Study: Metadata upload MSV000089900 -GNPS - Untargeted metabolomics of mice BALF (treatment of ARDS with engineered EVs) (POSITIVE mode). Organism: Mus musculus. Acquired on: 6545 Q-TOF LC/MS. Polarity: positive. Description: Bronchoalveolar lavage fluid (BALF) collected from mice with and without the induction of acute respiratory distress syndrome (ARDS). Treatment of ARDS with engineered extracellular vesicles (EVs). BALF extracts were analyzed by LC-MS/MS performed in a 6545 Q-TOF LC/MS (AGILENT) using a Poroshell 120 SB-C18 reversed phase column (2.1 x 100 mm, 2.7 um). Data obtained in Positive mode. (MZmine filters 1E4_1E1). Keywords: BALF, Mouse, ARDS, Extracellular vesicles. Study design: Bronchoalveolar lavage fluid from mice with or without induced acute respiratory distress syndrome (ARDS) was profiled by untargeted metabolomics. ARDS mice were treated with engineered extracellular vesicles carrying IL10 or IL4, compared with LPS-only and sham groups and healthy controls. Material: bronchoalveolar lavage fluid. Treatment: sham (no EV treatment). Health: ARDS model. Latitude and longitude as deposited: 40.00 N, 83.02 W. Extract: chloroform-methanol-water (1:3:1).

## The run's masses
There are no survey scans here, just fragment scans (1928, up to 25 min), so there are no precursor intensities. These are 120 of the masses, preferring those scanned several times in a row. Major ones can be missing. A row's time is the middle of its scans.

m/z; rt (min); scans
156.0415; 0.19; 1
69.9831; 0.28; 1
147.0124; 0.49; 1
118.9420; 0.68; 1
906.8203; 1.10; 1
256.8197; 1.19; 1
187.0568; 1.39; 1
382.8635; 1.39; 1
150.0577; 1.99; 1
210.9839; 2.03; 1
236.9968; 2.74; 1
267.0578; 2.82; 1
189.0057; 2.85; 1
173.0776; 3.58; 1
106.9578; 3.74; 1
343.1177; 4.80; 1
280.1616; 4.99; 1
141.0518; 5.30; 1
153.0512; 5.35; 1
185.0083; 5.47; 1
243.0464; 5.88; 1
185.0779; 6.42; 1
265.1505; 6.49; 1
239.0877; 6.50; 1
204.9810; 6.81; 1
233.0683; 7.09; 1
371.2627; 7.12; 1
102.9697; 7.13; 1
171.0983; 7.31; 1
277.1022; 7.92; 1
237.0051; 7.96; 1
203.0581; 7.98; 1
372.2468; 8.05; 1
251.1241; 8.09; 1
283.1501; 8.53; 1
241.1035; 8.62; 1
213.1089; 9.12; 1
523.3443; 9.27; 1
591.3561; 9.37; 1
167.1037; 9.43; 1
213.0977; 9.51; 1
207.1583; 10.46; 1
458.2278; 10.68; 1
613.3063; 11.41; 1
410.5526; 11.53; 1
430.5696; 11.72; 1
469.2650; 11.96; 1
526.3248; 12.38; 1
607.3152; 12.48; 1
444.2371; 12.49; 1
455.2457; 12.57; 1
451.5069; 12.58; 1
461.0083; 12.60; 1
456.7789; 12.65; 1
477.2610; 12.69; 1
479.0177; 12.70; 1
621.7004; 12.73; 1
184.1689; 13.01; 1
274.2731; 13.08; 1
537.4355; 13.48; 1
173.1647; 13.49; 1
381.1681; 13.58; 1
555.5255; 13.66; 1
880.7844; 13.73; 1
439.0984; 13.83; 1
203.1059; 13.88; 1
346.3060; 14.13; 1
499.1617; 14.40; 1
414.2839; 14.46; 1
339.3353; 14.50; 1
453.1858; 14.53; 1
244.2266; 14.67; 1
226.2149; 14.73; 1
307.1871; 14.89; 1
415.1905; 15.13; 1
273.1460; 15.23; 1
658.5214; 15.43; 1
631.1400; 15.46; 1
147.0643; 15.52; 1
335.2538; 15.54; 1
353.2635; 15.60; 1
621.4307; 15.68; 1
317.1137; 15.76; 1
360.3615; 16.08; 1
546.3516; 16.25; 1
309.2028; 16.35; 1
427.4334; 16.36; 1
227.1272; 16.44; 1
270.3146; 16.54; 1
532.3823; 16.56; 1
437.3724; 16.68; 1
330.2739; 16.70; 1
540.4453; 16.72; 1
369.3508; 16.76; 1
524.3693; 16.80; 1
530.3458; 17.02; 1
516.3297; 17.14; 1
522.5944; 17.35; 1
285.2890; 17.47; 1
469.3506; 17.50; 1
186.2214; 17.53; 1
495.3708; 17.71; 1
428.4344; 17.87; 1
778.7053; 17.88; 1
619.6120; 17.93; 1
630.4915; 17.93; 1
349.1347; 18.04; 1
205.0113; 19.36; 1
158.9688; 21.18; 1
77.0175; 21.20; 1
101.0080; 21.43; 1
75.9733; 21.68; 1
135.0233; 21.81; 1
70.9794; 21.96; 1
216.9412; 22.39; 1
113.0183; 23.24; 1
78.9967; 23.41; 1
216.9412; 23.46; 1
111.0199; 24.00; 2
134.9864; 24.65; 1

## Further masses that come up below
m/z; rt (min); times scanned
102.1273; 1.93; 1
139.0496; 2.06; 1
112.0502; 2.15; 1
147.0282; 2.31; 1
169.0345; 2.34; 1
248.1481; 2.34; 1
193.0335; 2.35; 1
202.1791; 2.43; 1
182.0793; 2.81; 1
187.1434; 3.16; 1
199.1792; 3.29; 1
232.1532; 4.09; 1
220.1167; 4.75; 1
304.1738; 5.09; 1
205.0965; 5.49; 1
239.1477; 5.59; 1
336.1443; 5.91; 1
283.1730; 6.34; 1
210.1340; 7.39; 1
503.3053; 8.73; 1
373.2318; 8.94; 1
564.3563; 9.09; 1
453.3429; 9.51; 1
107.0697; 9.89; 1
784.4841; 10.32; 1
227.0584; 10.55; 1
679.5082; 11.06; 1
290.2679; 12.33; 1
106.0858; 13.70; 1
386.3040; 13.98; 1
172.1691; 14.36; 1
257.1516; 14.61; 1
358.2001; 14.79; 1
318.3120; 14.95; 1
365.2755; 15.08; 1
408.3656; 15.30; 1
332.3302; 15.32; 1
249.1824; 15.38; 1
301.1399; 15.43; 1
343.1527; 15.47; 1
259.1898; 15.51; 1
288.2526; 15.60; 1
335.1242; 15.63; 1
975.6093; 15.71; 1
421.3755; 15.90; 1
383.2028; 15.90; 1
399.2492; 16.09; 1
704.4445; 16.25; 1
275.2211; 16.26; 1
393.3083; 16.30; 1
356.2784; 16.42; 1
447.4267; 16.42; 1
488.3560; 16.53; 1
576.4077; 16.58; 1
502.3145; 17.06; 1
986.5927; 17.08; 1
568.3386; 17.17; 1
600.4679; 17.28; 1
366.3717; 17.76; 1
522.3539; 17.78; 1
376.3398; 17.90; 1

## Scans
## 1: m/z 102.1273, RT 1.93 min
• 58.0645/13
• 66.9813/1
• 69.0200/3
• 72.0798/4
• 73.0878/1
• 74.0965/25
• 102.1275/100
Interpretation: Losses from the precursor: C2H4 to 74.0965. [M+H]+ of C6H15N, probably Triethylamine, CCN(CC)CC. Likely class: Organonitrogen compounds.
Ranked candidates for C6H15N [M+H]+:
  Triethylamine, CCN(CC)CC, p=77%
  not listed, p=23%

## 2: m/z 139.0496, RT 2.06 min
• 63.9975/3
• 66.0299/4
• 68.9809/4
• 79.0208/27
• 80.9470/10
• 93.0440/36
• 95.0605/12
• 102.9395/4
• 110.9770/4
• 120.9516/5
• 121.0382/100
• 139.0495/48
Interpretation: Losses from the precursor: H2O to 121.0382, CO2 to 95.0605, CH2O2 to 93.0440. [M+H]+ of C6H6N2O2, probably Urocanic acid, O=C(O)C=Cc1cnc[nH]1.
Ranked candidates for C6H6N2O2 [M+H]+:
  Urocanic acid, O=C(O)C=Cc1cnc[nH]1, p=81%
  not listed, p=19%

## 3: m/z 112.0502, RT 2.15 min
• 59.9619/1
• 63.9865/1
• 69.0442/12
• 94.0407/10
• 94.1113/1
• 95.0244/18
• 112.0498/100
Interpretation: Losses from the precursor: NH3 to 95.0244, H2O to 94.0407, HNCO to 69.0442. [M+H]+ of C4H5N3O, probably Cytosine, N=c1ccnc(O)[nH]1. Likely class: Diazines.
Ranked candidates for C4H5N3O [M+H]+:
  Cytosine, N=c1ccnc(O)[nH]1, p=88%
  not listed, p=12%

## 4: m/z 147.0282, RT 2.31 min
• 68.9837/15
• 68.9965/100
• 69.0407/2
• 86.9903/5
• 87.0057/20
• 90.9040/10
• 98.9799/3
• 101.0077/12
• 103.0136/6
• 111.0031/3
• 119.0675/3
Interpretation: [M+H]+ of C5H6O5, probably Acetonedicarboxylic acid, O=C(O)CC(=O)CC(=O)O. This scan alone may not settle the call.
Ranked candidates for C5H6O5 [M+H]+:
  Acetonedicarboxylic acid, O=C(O)CC(=O)CC(=O)O, p=75%
  not listed, p=25%

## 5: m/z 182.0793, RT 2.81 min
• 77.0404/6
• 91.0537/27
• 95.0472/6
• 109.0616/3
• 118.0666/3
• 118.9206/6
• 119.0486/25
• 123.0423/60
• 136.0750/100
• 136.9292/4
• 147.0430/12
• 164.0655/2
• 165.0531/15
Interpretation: Level 2: Tyrosine | C9H11NO3 | [M+H]+ | NC(Cc1ccc(O)cc1)C(=O)O No standard was run, so an isomer is possible.

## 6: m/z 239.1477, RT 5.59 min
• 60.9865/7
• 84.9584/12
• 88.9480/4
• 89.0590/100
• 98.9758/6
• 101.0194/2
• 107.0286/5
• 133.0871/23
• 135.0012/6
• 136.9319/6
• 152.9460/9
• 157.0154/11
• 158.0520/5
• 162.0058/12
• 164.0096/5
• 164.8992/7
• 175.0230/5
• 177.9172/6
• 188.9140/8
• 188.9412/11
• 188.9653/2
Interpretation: [M+H]+ of C10H22O6; a weak lead is pentaethylene glycol, OCCOCCOCCOCCOCCO or something close to it.
Ranked candidates for C10H22O6 [M+H]+:
  pentaethylene glycol, OCCOCCOCCOCCOCCO, p=50%
  not listed, p=50%

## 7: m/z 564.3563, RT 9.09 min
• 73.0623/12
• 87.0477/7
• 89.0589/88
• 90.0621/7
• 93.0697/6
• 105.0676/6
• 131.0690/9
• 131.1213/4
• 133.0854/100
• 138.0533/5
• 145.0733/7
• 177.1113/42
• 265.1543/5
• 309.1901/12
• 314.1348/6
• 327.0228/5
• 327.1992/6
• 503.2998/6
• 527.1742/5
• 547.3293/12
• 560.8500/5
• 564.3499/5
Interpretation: [M+NH4]+ of C24H50O13. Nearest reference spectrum dodecaethylene glycol, OCCOCCOCCOCCOCCOCCOCCOCCOCCOCCOCCOCCO; the fit is partial, so an isomer is as likely.

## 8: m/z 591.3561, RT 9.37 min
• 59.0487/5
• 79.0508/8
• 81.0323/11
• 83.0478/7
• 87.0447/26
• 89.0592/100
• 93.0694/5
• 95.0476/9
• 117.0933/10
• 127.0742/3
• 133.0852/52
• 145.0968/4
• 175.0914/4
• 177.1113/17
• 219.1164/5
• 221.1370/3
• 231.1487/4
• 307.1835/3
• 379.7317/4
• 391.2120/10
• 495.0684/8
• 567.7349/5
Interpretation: [M+H]+ of C26H54O14, probably HO-PEG13-OH, OCCOCCOCCOCCOCCOCCOCCOCCOCCOCCOCCOCCOCCO. Likely class: Organooxygen compounds.
Ranked candidates for C26H54O14 [M+H]+:
  HO-PEG13-OH, OCCOCCOCCOCCOCCOCCOCCOCCOCCOCCOCCOCCOCCO, p=72%
  not listed, p=28%

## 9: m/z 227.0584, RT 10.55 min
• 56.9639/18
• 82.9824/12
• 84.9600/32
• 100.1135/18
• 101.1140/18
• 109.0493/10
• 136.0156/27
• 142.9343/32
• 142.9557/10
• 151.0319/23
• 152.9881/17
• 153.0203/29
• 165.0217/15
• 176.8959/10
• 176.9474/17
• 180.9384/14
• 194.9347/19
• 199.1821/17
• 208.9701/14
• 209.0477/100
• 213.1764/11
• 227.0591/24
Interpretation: Losses from the precursor: H2O to 209.0477. [M+H]+ of C8H10N4O2S, probably OCC(O)CSc1ncnc2[nH]cnc12. Much of the strong signal is not assigned to this ion.

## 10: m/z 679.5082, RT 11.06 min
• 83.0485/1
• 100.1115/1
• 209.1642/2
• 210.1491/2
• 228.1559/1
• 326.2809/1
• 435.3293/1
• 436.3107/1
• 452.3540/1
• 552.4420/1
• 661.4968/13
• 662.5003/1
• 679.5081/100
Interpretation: Losses from the precursor: H2O to 661.4968. Tentatively O=C1CCCCC(=O)NCCCCCCNC(=O)CCCCC(=O)NCCCCCCNC(=O)CCCCC(=O)NCCCCCCN1 (C36H66N6O6, [M+H]+).
Ranked candidates for C36H66N6O6 [M+H]+:
  O=C1CCCCC(=O)NCCCCCCNC(=O)CCCCC(=O)NCCCCCCNC(=O)CCCCC(=O)NCCCCCCN1, p=61%
  not listed, p=39%

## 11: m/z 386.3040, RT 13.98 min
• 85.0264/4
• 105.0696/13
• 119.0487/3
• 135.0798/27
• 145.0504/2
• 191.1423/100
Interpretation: Tentatively 2,2'-Methylenebis(6-tert-butyl-4-ethylphenol), CCc1cc(Cc2cc(CC)cc(C(C)(C)C)c2O)c(O)c(C(C)(C)C)c1 (C25H36O2, [M+NH4]+). Likely class: Benzene and substituted derivatives.
Ranked candidates for C25H36O2 [M+NH4]+:
  2,2'-Methylenebis(6-tert-butyl-4-ethylphenol), CCc1cc(Cc2cc(CC)cc(C(C)(C)C)c2O)c(O)c(C(C)(C)C)c1, p=56%
  COc1c(Cc2cc(C)cc(C(C)(C)C)c2OC)cc(C)cc1C(C)(C)C, p=16%
  not listed, p=28%

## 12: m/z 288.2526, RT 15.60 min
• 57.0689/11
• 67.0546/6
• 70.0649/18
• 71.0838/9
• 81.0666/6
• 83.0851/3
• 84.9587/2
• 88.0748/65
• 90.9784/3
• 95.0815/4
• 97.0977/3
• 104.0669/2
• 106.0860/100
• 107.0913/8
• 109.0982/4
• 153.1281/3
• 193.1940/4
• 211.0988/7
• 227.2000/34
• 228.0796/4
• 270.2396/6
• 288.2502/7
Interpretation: [M+H]+ of Lauryl diethanolamide (C16H33NO3); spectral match. CCCCCCCCCCCC(=O)N(CCO)CCO Chain isomers are possible.

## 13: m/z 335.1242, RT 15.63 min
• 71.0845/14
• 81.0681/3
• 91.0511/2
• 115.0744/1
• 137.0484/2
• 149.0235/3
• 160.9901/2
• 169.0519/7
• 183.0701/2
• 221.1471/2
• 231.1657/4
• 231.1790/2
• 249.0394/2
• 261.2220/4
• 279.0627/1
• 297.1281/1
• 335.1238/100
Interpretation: Losses from the precursor: C4H8 to 279.0627. [M+Na]+ of C19H20O4; a weak lead is Benzyl butyl phthalate, CCCCOC(=O)c1ccccc1C(=O)OCc1ccccc1 or something close to it.

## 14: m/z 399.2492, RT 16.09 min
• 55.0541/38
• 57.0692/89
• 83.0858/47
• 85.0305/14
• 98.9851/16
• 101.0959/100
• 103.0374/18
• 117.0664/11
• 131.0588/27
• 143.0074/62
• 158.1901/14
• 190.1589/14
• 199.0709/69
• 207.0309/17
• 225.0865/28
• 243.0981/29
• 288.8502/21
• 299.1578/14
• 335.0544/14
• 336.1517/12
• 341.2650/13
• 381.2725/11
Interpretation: [M+H]+ of C18H39O7P, probably Tri(butoxyethyl)phosphate, CCCCOCCOP(=O)(OCCOCCCC)OCCOCCCC.
Ranked candidates for C18H39O7P [M+H]+:
  Tri(butoxyethyl)phosphate, CCCCOCCOP(=O)(OCCOCCCC)OCCOCCCC, p=89%
  not listed, p=11%

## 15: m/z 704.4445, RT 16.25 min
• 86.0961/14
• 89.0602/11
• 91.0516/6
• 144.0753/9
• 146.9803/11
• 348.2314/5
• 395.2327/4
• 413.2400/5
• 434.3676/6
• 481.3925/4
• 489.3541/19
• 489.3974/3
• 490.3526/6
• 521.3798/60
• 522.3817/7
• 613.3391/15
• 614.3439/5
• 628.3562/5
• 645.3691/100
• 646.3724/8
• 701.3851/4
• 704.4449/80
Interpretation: Losses from the precursor: C3H9N to 645.3691. Tentatively the lipid PS 30:2 (C36H66NO10P, [M+H]+). This scan alone may not settle the call.

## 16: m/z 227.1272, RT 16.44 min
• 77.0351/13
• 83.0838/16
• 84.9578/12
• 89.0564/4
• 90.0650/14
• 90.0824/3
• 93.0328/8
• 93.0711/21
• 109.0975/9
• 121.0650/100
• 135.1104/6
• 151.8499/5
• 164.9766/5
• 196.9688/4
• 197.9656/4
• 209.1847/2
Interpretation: [M+H]+ of C12H18O4, probably 2-[2-(2-phenoxyethoxy)ethoxy]ethanol, OCCOCCOCCOc1ccccc1. Likely class: Phenol ethers. This scan alone may not settle the call.
Ranked candidates for C12H18O4 [M+H]+:
  2-[2-(2-phenoxyethoxy)ethoxy]ethanol, OCCOCCOCCOc1ccccc1, p=71%
  not listed, p=29%

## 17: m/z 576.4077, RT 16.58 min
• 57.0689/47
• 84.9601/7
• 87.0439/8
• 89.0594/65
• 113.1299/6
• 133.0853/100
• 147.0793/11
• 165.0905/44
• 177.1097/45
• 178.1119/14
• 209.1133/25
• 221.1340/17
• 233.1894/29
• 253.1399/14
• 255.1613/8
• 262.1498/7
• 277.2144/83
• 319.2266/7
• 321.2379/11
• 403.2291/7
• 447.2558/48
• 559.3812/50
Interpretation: Losses from the precursor: NH3 to 559.3812. Tentatively Anapoe-X-114, CC(C)(C)CC(C)(C)c1ccc(OCCOCCOCCOCCOCCOCCOCCOCCO)cc1 (C30H54O9, [M+NH4]+).
Ranked candidates for C30H54O9 [M+NH4]+:
  Anapoe-X-114, CC(C)(C)CC(C)(C)c1ccc(OCCOCCOCCOCCOCCOCCOCCOCCO)cc1, p=52%
  CCCCCCCCc1ccc(OCCOCCOCCOCCOCCOCCOCCOCCO)cc1, p=11%
  not listed, p=37%

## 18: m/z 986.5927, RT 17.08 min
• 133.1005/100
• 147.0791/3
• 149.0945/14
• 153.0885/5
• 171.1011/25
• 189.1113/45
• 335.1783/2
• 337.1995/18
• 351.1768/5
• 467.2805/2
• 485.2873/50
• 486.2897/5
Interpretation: [2M+NH4]+ of C29H40O6, probably CCCc1ccc(C2OC(C(O)CO)C3OC(c4ccc(CCC)cc4)OC(CCC)C3O2)cc1. Likely class: Benzene and substituted derivatives. Another ion of the same compound would help confirm this.

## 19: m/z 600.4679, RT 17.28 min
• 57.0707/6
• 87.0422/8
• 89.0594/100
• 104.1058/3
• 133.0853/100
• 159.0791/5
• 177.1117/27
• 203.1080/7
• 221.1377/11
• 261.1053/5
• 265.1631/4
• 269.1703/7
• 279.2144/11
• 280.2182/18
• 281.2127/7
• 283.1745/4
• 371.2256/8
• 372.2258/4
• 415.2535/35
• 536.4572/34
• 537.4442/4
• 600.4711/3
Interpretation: [M+NH4]+ of C30H62O10; a weak lead is Polidocanol, CCCCCCCCCCCCOCCOCCOCCOCCOCCOCCOCCOCCOCCO or something close to it. Likely class: Organooxygen compounds.

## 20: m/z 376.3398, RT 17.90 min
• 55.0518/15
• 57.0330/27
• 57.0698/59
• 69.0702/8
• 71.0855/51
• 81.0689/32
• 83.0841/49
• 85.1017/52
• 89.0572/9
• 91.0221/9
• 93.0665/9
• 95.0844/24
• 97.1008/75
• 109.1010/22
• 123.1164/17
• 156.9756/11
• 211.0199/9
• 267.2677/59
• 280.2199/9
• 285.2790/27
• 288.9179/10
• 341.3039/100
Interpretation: [M+NH4]+ of MG 18:0, C21H42O4.

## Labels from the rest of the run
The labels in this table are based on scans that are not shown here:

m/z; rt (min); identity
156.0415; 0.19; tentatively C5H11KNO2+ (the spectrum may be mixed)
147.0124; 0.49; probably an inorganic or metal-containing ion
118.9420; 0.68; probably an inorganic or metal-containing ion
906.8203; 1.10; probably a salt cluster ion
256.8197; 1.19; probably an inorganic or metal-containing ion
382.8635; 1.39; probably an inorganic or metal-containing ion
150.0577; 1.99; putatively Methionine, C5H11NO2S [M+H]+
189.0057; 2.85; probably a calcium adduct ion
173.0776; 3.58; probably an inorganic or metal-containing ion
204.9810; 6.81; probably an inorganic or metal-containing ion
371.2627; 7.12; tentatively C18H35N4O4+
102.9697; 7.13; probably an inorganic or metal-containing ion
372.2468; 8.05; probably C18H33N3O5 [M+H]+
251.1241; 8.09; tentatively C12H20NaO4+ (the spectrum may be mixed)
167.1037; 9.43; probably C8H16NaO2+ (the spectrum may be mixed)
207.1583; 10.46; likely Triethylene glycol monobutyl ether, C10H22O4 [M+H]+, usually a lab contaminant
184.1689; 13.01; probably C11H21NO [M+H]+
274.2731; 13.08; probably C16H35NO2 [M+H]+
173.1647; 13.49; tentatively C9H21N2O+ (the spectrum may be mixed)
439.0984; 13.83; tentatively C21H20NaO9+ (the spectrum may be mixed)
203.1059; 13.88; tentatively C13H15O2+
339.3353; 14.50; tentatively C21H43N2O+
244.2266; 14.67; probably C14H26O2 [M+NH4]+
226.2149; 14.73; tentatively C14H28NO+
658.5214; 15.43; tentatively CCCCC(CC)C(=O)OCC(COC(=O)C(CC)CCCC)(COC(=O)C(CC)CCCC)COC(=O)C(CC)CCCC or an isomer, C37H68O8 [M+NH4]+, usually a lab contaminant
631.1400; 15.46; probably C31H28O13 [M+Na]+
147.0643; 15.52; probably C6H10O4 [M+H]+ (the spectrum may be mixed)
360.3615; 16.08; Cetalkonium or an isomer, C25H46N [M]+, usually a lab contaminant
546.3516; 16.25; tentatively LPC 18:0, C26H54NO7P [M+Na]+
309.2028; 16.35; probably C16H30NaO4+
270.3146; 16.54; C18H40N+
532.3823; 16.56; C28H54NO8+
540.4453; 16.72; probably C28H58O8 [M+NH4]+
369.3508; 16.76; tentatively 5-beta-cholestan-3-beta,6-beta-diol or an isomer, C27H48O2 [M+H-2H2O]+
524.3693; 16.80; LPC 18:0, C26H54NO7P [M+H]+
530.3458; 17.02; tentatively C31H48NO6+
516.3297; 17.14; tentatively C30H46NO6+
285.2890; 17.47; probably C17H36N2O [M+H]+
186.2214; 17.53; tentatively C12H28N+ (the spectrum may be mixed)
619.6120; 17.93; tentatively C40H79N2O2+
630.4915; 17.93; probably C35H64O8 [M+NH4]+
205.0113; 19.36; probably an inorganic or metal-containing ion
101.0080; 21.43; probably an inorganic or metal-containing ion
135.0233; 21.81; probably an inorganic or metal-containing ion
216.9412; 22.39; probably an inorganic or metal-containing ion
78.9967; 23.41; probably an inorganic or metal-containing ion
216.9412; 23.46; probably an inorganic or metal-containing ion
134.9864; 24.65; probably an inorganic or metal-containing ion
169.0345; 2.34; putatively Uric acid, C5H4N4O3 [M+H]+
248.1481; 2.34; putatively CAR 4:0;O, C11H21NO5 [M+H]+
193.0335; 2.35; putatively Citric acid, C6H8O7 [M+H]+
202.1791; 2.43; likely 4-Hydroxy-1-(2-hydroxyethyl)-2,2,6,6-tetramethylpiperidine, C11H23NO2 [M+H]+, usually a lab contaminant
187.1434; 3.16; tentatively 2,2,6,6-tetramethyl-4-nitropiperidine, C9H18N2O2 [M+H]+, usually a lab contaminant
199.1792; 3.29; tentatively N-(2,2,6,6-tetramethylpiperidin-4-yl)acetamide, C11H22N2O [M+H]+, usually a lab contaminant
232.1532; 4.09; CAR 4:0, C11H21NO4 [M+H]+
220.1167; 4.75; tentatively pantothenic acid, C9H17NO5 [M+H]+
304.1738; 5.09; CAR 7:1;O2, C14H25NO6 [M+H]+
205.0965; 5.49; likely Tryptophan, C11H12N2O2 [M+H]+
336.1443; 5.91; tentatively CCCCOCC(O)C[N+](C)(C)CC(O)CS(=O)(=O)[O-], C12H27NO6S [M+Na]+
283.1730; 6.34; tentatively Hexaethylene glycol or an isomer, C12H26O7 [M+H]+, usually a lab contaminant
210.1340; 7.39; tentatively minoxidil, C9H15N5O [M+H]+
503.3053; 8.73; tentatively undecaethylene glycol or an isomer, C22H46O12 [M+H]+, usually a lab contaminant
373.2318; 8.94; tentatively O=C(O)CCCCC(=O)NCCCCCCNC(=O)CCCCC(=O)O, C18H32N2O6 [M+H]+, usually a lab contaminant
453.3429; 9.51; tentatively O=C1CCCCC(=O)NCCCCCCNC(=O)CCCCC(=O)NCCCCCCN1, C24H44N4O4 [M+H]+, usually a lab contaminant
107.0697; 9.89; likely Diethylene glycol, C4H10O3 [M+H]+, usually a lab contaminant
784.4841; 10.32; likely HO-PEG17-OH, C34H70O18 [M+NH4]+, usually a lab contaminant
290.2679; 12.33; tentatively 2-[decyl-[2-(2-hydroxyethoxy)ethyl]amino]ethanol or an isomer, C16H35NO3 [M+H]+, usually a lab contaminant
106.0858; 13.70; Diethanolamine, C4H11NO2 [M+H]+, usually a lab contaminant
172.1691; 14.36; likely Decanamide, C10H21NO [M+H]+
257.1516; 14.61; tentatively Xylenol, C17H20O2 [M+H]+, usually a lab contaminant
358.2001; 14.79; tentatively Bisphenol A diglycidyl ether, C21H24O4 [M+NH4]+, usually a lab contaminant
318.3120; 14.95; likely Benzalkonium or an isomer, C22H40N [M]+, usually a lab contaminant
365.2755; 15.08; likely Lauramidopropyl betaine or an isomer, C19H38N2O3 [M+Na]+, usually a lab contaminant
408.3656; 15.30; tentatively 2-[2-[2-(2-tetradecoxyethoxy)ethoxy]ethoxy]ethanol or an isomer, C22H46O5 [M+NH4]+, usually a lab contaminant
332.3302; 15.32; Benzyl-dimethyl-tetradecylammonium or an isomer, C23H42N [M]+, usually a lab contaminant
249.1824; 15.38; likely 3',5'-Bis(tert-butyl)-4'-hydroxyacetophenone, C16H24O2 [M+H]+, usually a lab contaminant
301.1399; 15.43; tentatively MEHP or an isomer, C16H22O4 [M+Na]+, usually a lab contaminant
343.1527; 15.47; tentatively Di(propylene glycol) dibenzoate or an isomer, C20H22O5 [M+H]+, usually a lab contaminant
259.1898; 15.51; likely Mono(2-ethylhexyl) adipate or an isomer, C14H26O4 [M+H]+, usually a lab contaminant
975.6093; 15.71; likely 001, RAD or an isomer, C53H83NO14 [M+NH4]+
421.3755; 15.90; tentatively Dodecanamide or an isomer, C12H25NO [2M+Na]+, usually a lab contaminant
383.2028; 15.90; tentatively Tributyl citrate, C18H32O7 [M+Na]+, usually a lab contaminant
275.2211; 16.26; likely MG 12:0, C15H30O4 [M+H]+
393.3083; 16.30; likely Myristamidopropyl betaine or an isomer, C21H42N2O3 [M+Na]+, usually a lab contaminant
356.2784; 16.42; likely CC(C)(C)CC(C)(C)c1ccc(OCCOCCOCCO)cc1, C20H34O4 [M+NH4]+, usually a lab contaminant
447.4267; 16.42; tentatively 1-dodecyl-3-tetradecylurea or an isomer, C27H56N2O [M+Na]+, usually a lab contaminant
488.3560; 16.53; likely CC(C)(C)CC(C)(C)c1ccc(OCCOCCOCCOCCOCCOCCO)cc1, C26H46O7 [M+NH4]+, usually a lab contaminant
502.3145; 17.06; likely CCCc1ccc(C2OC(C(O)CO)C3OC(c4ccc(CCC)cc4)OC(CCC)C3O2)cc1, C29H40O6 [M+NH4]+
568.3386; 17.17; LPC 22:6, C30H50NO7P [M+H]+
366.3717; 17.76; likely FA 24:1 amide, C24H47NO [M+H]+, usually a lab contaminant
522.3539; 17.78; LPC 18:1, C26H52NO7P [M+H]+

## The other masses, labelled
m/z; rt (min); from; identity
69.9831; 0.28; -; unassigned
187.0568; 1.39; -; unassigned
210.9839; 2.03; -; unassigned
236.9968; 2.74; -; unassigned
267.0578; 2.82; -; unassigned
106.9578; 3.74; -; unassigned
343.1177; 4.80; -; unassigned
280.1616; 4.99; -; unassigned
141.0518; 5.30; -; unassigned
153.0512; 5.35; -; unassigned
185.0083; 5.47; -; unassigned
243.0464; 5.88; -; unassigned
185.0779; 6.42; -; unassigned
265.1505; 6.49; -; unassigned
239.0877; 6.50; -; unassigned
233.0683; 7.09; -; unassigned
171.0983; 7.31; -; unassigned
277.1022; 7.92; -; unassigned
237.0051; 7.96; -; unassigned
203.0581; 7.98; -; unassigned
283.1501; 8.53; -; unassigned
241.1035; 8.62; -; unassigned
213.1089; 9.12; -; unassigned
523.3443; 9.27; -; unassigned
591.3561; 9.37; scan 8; likely HO-PEG13-OH, C26H54O14 [M+H]+, usually a lab contaminant
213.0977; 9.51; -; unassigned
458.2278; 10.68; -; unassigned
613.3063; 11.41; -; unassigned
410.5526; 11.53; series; likely a PEG-type polymer or detergent, one of a series with steps of C2H4O
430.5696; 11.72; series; likely a PEG-type polymer or detergent, one of a series with steps of C2H4O
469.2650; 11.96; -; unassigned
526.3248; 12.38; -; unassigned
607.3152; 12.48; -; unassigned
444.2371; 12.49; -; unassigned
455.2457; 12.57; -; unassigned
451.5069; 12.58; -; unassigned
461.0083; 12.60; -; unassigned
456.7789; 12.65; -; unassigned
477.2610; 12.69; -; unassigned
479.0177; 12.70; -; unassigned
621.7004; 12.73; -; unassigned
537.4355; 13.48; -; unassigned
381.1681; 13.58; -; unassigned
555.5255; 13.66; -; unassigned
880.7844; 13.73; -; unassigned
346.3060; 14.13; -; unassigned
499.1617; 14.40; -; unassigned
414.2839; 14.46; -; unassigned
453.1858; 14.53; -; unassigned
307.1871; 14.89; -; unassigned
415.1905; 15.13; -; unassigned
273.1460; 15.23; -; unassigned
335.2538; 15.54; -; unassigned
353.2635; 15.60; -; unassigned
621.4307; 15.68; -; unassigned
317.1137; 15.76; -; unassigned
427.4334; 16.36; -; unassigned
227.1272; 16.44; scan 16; likely 2-[2-(2-phenoxyethoxy)ethoxy]ethanol, C12H18O4 [M+H]+, usually a lab contaminant
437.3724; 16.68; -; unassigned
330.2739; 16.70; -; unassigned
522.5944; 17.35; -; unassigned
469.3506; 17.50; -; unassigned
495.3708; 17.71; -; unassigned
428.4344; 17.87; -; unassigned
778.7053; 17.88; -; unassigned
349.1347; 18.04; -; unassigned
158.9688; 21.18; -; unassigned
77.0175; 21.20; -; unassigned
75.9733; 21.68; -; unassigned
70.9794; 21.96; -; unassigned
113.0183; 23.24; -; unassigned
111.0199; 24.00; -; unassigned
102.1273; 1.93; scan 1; likely Triethylamine, C6H15N [M+H]+, usually a lab contaminant
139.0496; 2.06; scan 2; likely Urocanic acid, C6H6N2O2 [M+H]+
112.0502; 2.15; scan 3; likely Cytosine, C4H5N3O [M+H]+
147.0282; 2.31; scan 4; likely Acetonedicarboxylic acid, C5H6O5 [M+H]+
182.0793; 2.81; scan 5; putatively Tyrosine, C9H11NO3 [M+H]+
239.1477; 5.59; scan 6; tentatively pentaethylene glycol or an isomer, C10H22O6 [M+H]+, usually a lab contaminant
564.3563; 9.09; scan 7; tentatively dodecaethylene glycol or an isomer, C24H50O13 [M+NH4]+, usually a lab contaminant
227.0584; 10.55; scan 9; likely OCC(O)CSc1ncnc2[nH]cnc12, C8H10N4O2S [M+H]+ (the spectrum may be mixed)
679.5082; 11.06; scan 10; tentatively O=C1CCCCC(=O)NCCCCCCNC(=O)CCCCC(=O)NCCCCCCNC(=O)CCCCC(=O)NCCCCCCN1, C36H66N6O6 [M+H]+, usually a lab contaminant
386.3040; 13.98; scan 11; tentatively 2,2'-Methylenebis(6-tert-butyl-4-ethylphenol), C25H36O2 [M+NH4]+, usually a lab contaminant
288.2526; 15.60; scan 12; putatively Lauryl diethanolamide or an isomer, C16H33NO3 [M+H]+, usually a lab contaminant
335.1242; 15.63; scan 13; tentatively Benzyl butyl phthalate or an isomer, C19H20O4 [M+Na]+, usually a lab contaminant
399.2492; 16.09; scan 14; likely Tri(butoxyethyl)phosphate, C18H39O7P [M+H]+, usually a lab contaminant
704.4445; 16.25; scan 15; tentatively PS 30:2, C36H66NO10P [M+H]+
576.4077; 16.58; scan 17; tentatively Anapoe-X-114, C30H54O9 [M+NH4]+, usually a lab contaminant
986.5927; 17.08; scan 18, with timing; probably [2M+NH4]+ of the molecule that gives 502.3145 (C29H40O6)
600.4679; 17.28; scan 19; tentatively Polidocanol or an isomer, C30H62O10 [M+NH4]+, usually a lab contaminant
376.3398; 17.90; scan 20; MG 18:0, C21H42O4 [M+NH4]+

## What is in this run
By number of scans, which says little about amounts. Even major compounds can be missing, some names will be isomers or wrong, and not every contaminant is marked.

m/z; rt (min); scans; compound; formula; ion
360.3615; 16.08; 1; Cetalkonium or an isomer, usually a lab contaminant; C25H46N; [M]+
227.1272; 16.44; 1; likely 2-[2-(2-phenoxyethoxy)ethoxy]ethanol, usually a lab contaminant; C12H18O4; [M+H]+
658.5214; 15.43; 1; tentatively CCCCC(CC)C(=O)OCC(COC(=O)C(CC)CCCC)(COC(=O)C(CC)CCCC)COC(=O)C(CC)CCCC or an isomer, usually a lab contaminant; C37H68O8; [M+NH4]+
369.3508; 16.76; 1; tentatively 5-beta-cholestan-3-beta,6-beta-diol or an isomer; C27H48O2; [M+H-2H2O]+
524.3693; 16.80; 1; LPC 18:0; C26H54NO7P; [M+H]+
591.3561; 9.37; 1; likely HO-PEG13-OH, usually a lab contaminant; C26H54O14; [M+H]+
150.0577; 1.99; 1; putatively Methionine; C5H11NO2S; [M+H]+
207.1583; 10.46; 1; likely Triethylene glycol monobutyl ether, usually a lab contaminant; C10H22O4; [M+H]+
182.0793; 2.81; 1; putatively Tyrosine; C9H11NO3; [M+H]+
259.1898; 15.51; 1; likely Mono(2-ethylhexyl) adipate or an isomer, usually a lab contaminant; C14H26O4; [M+H]+
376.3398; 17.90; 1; MG 18:0; C21H42O4; [M+NH4]+
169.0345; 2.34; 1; putatively Uric acid; C5H4N4O3; [M+H]+
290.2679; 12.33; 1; tentatively 2-[decyl-[2-(2-hydroxyethoxy)ethyl]amino]ethanol or an isomer, usually a lab contaminant; C16H35NO3; [M+H]+
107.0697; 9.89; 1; likely Diethylene glycol, usually a lab contaminant; C4H10O3; [M+H]+
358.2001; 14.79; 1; tentatively Bisphenol A diglycidyl ether, usually a lab contaminant; C21H24O4; [M+NH4]+
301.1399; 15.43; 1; tentatively MEHP or an isomer, usually a lab contaminant; C16H22O4; [M+Na]+
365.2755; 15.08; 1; likely Lauramidopropyl betaine or an isomer, usually a lab contaminant; C19H38N2O3; [M+Na]+
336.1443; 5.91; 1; tentatively CCCCOCC(O)C[N+](C)(C)CC(O)CS(=O)(=O)[O-]; C12H27NO6S; [M+Na]+
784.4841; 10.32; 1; likely HO-PEG17-OH, usually a lab contaminant; C34H70O18; [M+NH4]+
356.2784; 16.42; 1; likely CC(C)(C)CC(C)(C)c1ccc(OCCOCCOCCO)cc1, usually a lab contaminant; C20H34O4; [M+NH4]+
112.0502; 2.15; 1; likely Cytosine; C4H5N3O; [M+H]+
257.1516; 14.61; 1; tentatively Xylenol, usually a lab contaminant; C17H20O2; [M+H]+
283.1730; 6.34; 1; tentatively Hexaethylene glycol or an isomer, usually a lab contaminant; C12H26O7; [M+H]+
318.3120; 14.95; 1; likely Benzalkonium or an isomer, usually a lab contaminant; C22H40N; [M]+
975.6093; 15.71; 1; likely 001, RAD or an isomer; C53H83NO14; [M+NH4]+
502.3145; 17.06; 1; likely CCCc1ccc(C2OC(C(O)CO)C3OC(c4ccc(CCC)cc4)OC(CCC)C3O2)cc1; C29H40O6; [M+NH4]+
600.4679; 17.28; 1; tentatively Polidocanol or an isomer, usually a lab contaminant; C30H62O10; [M+NH4]+
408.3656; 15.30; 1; tentatively 2-[2-[2-(2-tetradecoxyethoxy)ethoxy]ethoxy]ethanol or an isomer, usually a lab contaminant; C22H46O5; [M+NH4]+
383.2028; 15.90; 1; tentatively Tributyl citrate, usually a lab contaminant; C18H32O7; [M+Na]+
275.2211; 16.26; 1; likely MG 12:0; C15H30O4; [M+H]+
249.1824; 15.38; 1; likely 3',5'-Bis(tert-butyl)-4'-hydroxyacetophenone, usually a lab contaminant; C16H24O2; [M+H]+
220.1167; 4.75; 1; tentatively pantothenic acid; C9H17NO5; [M+H]+
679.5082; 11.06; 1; tentatively O=C1CCCCC(=O)NCCCCCCNC(=O)CCCCC(=O)NCCCCCCNC(=O)CCCCC(=O)NCCCCCCN1, usually a lab contaminant; C36H66N6O6; [M+H]+
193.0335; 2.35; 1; putatively Citric acid; C6H8O7; [M+H]+
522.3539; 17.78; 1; LPC 18:1; C26H52NO7P; [M+H]+
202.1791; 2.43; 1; likely 4-Hydroxy-1-(2-hydroxyethyl)-2,2,6,6-tetramethylpiperidine, usually a lab contaminant; C11H23NO2; [M+H]+
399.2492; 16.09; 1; likely Tri(butoxyethyl)phosphate, usually a lab contaminant; C18H39O7P; [M+H]+
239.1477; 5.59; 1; tentatively pentaethylene glycol or an isomer, usually a lab contaminant; C10H22O6; [M+H]+
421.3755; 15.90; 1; tentatively Dodecanamide or an isomer, usually a lab contaminant; C12H25NO; [2M+Na]+
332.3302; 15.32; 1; Benzyl-dimethyl-tetradecylammonium or an isomer, usually a lab contaminant; C23H42N; [M]+
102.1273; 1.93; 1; likely Triethylamine, usually a lab contaminant; C6H15N; [M+H]+
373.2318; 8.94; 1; tentatively O=C(O)CCCCC(=O)NCCCCCCNC(=O)CCCCC(=O)O, usually a lab contaminant; C18H32N2O6; [M+H]+
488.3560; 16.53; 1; likely CC(C)(C)CC(C)(C)c1ccc(OCCOCCOCCOCCOCCOCCO)cc1, usually a lab contaminant; C26H46O7; [M+NH4]+
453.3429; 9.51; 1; tentatively O=C1CCCCC(=O)NCCCCCCNC(=O)CCCCC(=O)NCCCCCCN1, usually a lab contaminant; C24H44N4O4; [M+H]+
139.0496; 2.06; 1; likely Urocanic acid; C6H6N2O2; [M+H]+
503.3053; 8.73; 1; tentatively undecaethylene glycol or an isomer, usually a lab contaminant; C22H46O12; [M+H]+
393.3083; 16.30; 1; likely Myristamidopropyl betaine or an isomer, usually a lab contaminant; C21H42N2O3; [M+Na]+
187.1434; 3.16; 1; tentatively 2,2,6,6-tetramethyl-4-nitropiperidine, usually a lab contaminant; C9H18N2O2; [M+H]+
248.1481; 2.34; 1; putatively CAR 4:0;O; C11H21NO5; [M+H]+
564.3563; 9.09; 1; tentatively dodecaethylene glycol or an isomer, usually a lab contaminant; C24H50O13; [M+NH4]+
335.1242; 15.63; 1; tentatively Benzyl butyl phthalate or an isomer, usually a lab contaminant; C19H20O4; [M+Na]+
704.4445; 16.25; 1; tentatively PS 30:2; C36H66NO10P; [M+H]+
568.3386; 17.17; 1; LPC 22:6; C30H50NO7P; [M+H]+
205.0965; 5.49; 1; likely Tryptophan; C11H12N2O2; [M+H]+
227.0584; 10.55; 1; likely OCC(O)CSc1ncnc2[nH]cnc12 (the spectrum may be mixed); C8H10N4O2S; [M+H]+
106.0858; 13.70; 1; Diethanolamine, usually a lab contaminant; C4H11NO2; [M+H]+
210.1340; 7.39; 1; tentatively minoxidil; C9H15N5O; [M+H]+
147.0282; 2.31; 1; likely Acetonedicarboxylic acid; C5H6O5; [M+H]+
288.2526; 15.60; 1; putatively Lauryl diethanolamide or an isomer, usually a lab contaminant; C16H33NO3; [M+H]+
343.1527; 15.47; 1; tentatively Di(propylene glycol) dibenzoate or an isomer, usually a lab contaminant; C20H22O5; [M+H]+
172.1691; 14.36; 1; likely Decanamide; C10H21NO; [M+H]+
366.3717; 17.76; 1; likely FA 24:1 amide, usually a lab contaminant; C24H47NO; [M+H]+
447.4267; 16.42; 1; tentatively 1-dodecyl-3-tetradecylurea or an isomer, usually a lab contaminant; C27H56N2O; [M+Na]+
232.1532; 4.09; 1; CAR 4:0; C11H21NO4; [M+H]+
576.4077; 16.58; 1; tentatively Anapoe-X-114, usually a lab contaminant; C30H54O9; [M+NH4]+
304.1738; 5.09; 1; CAR 7:1;O2; C14H25NO6; [M+H]+
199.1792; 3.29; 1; tentatively N-(2,2,6,6-tetramethylpiperidin-4-yl)acetamide, usually a lab contaminant; C11H22N2O; [M+H]+
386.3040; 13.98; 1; tentatively 2,2'-Methylenebis(6-tert-butyl-4-ethylphenol), usually a lab contaminant; C25H36O2; [M+NH4]+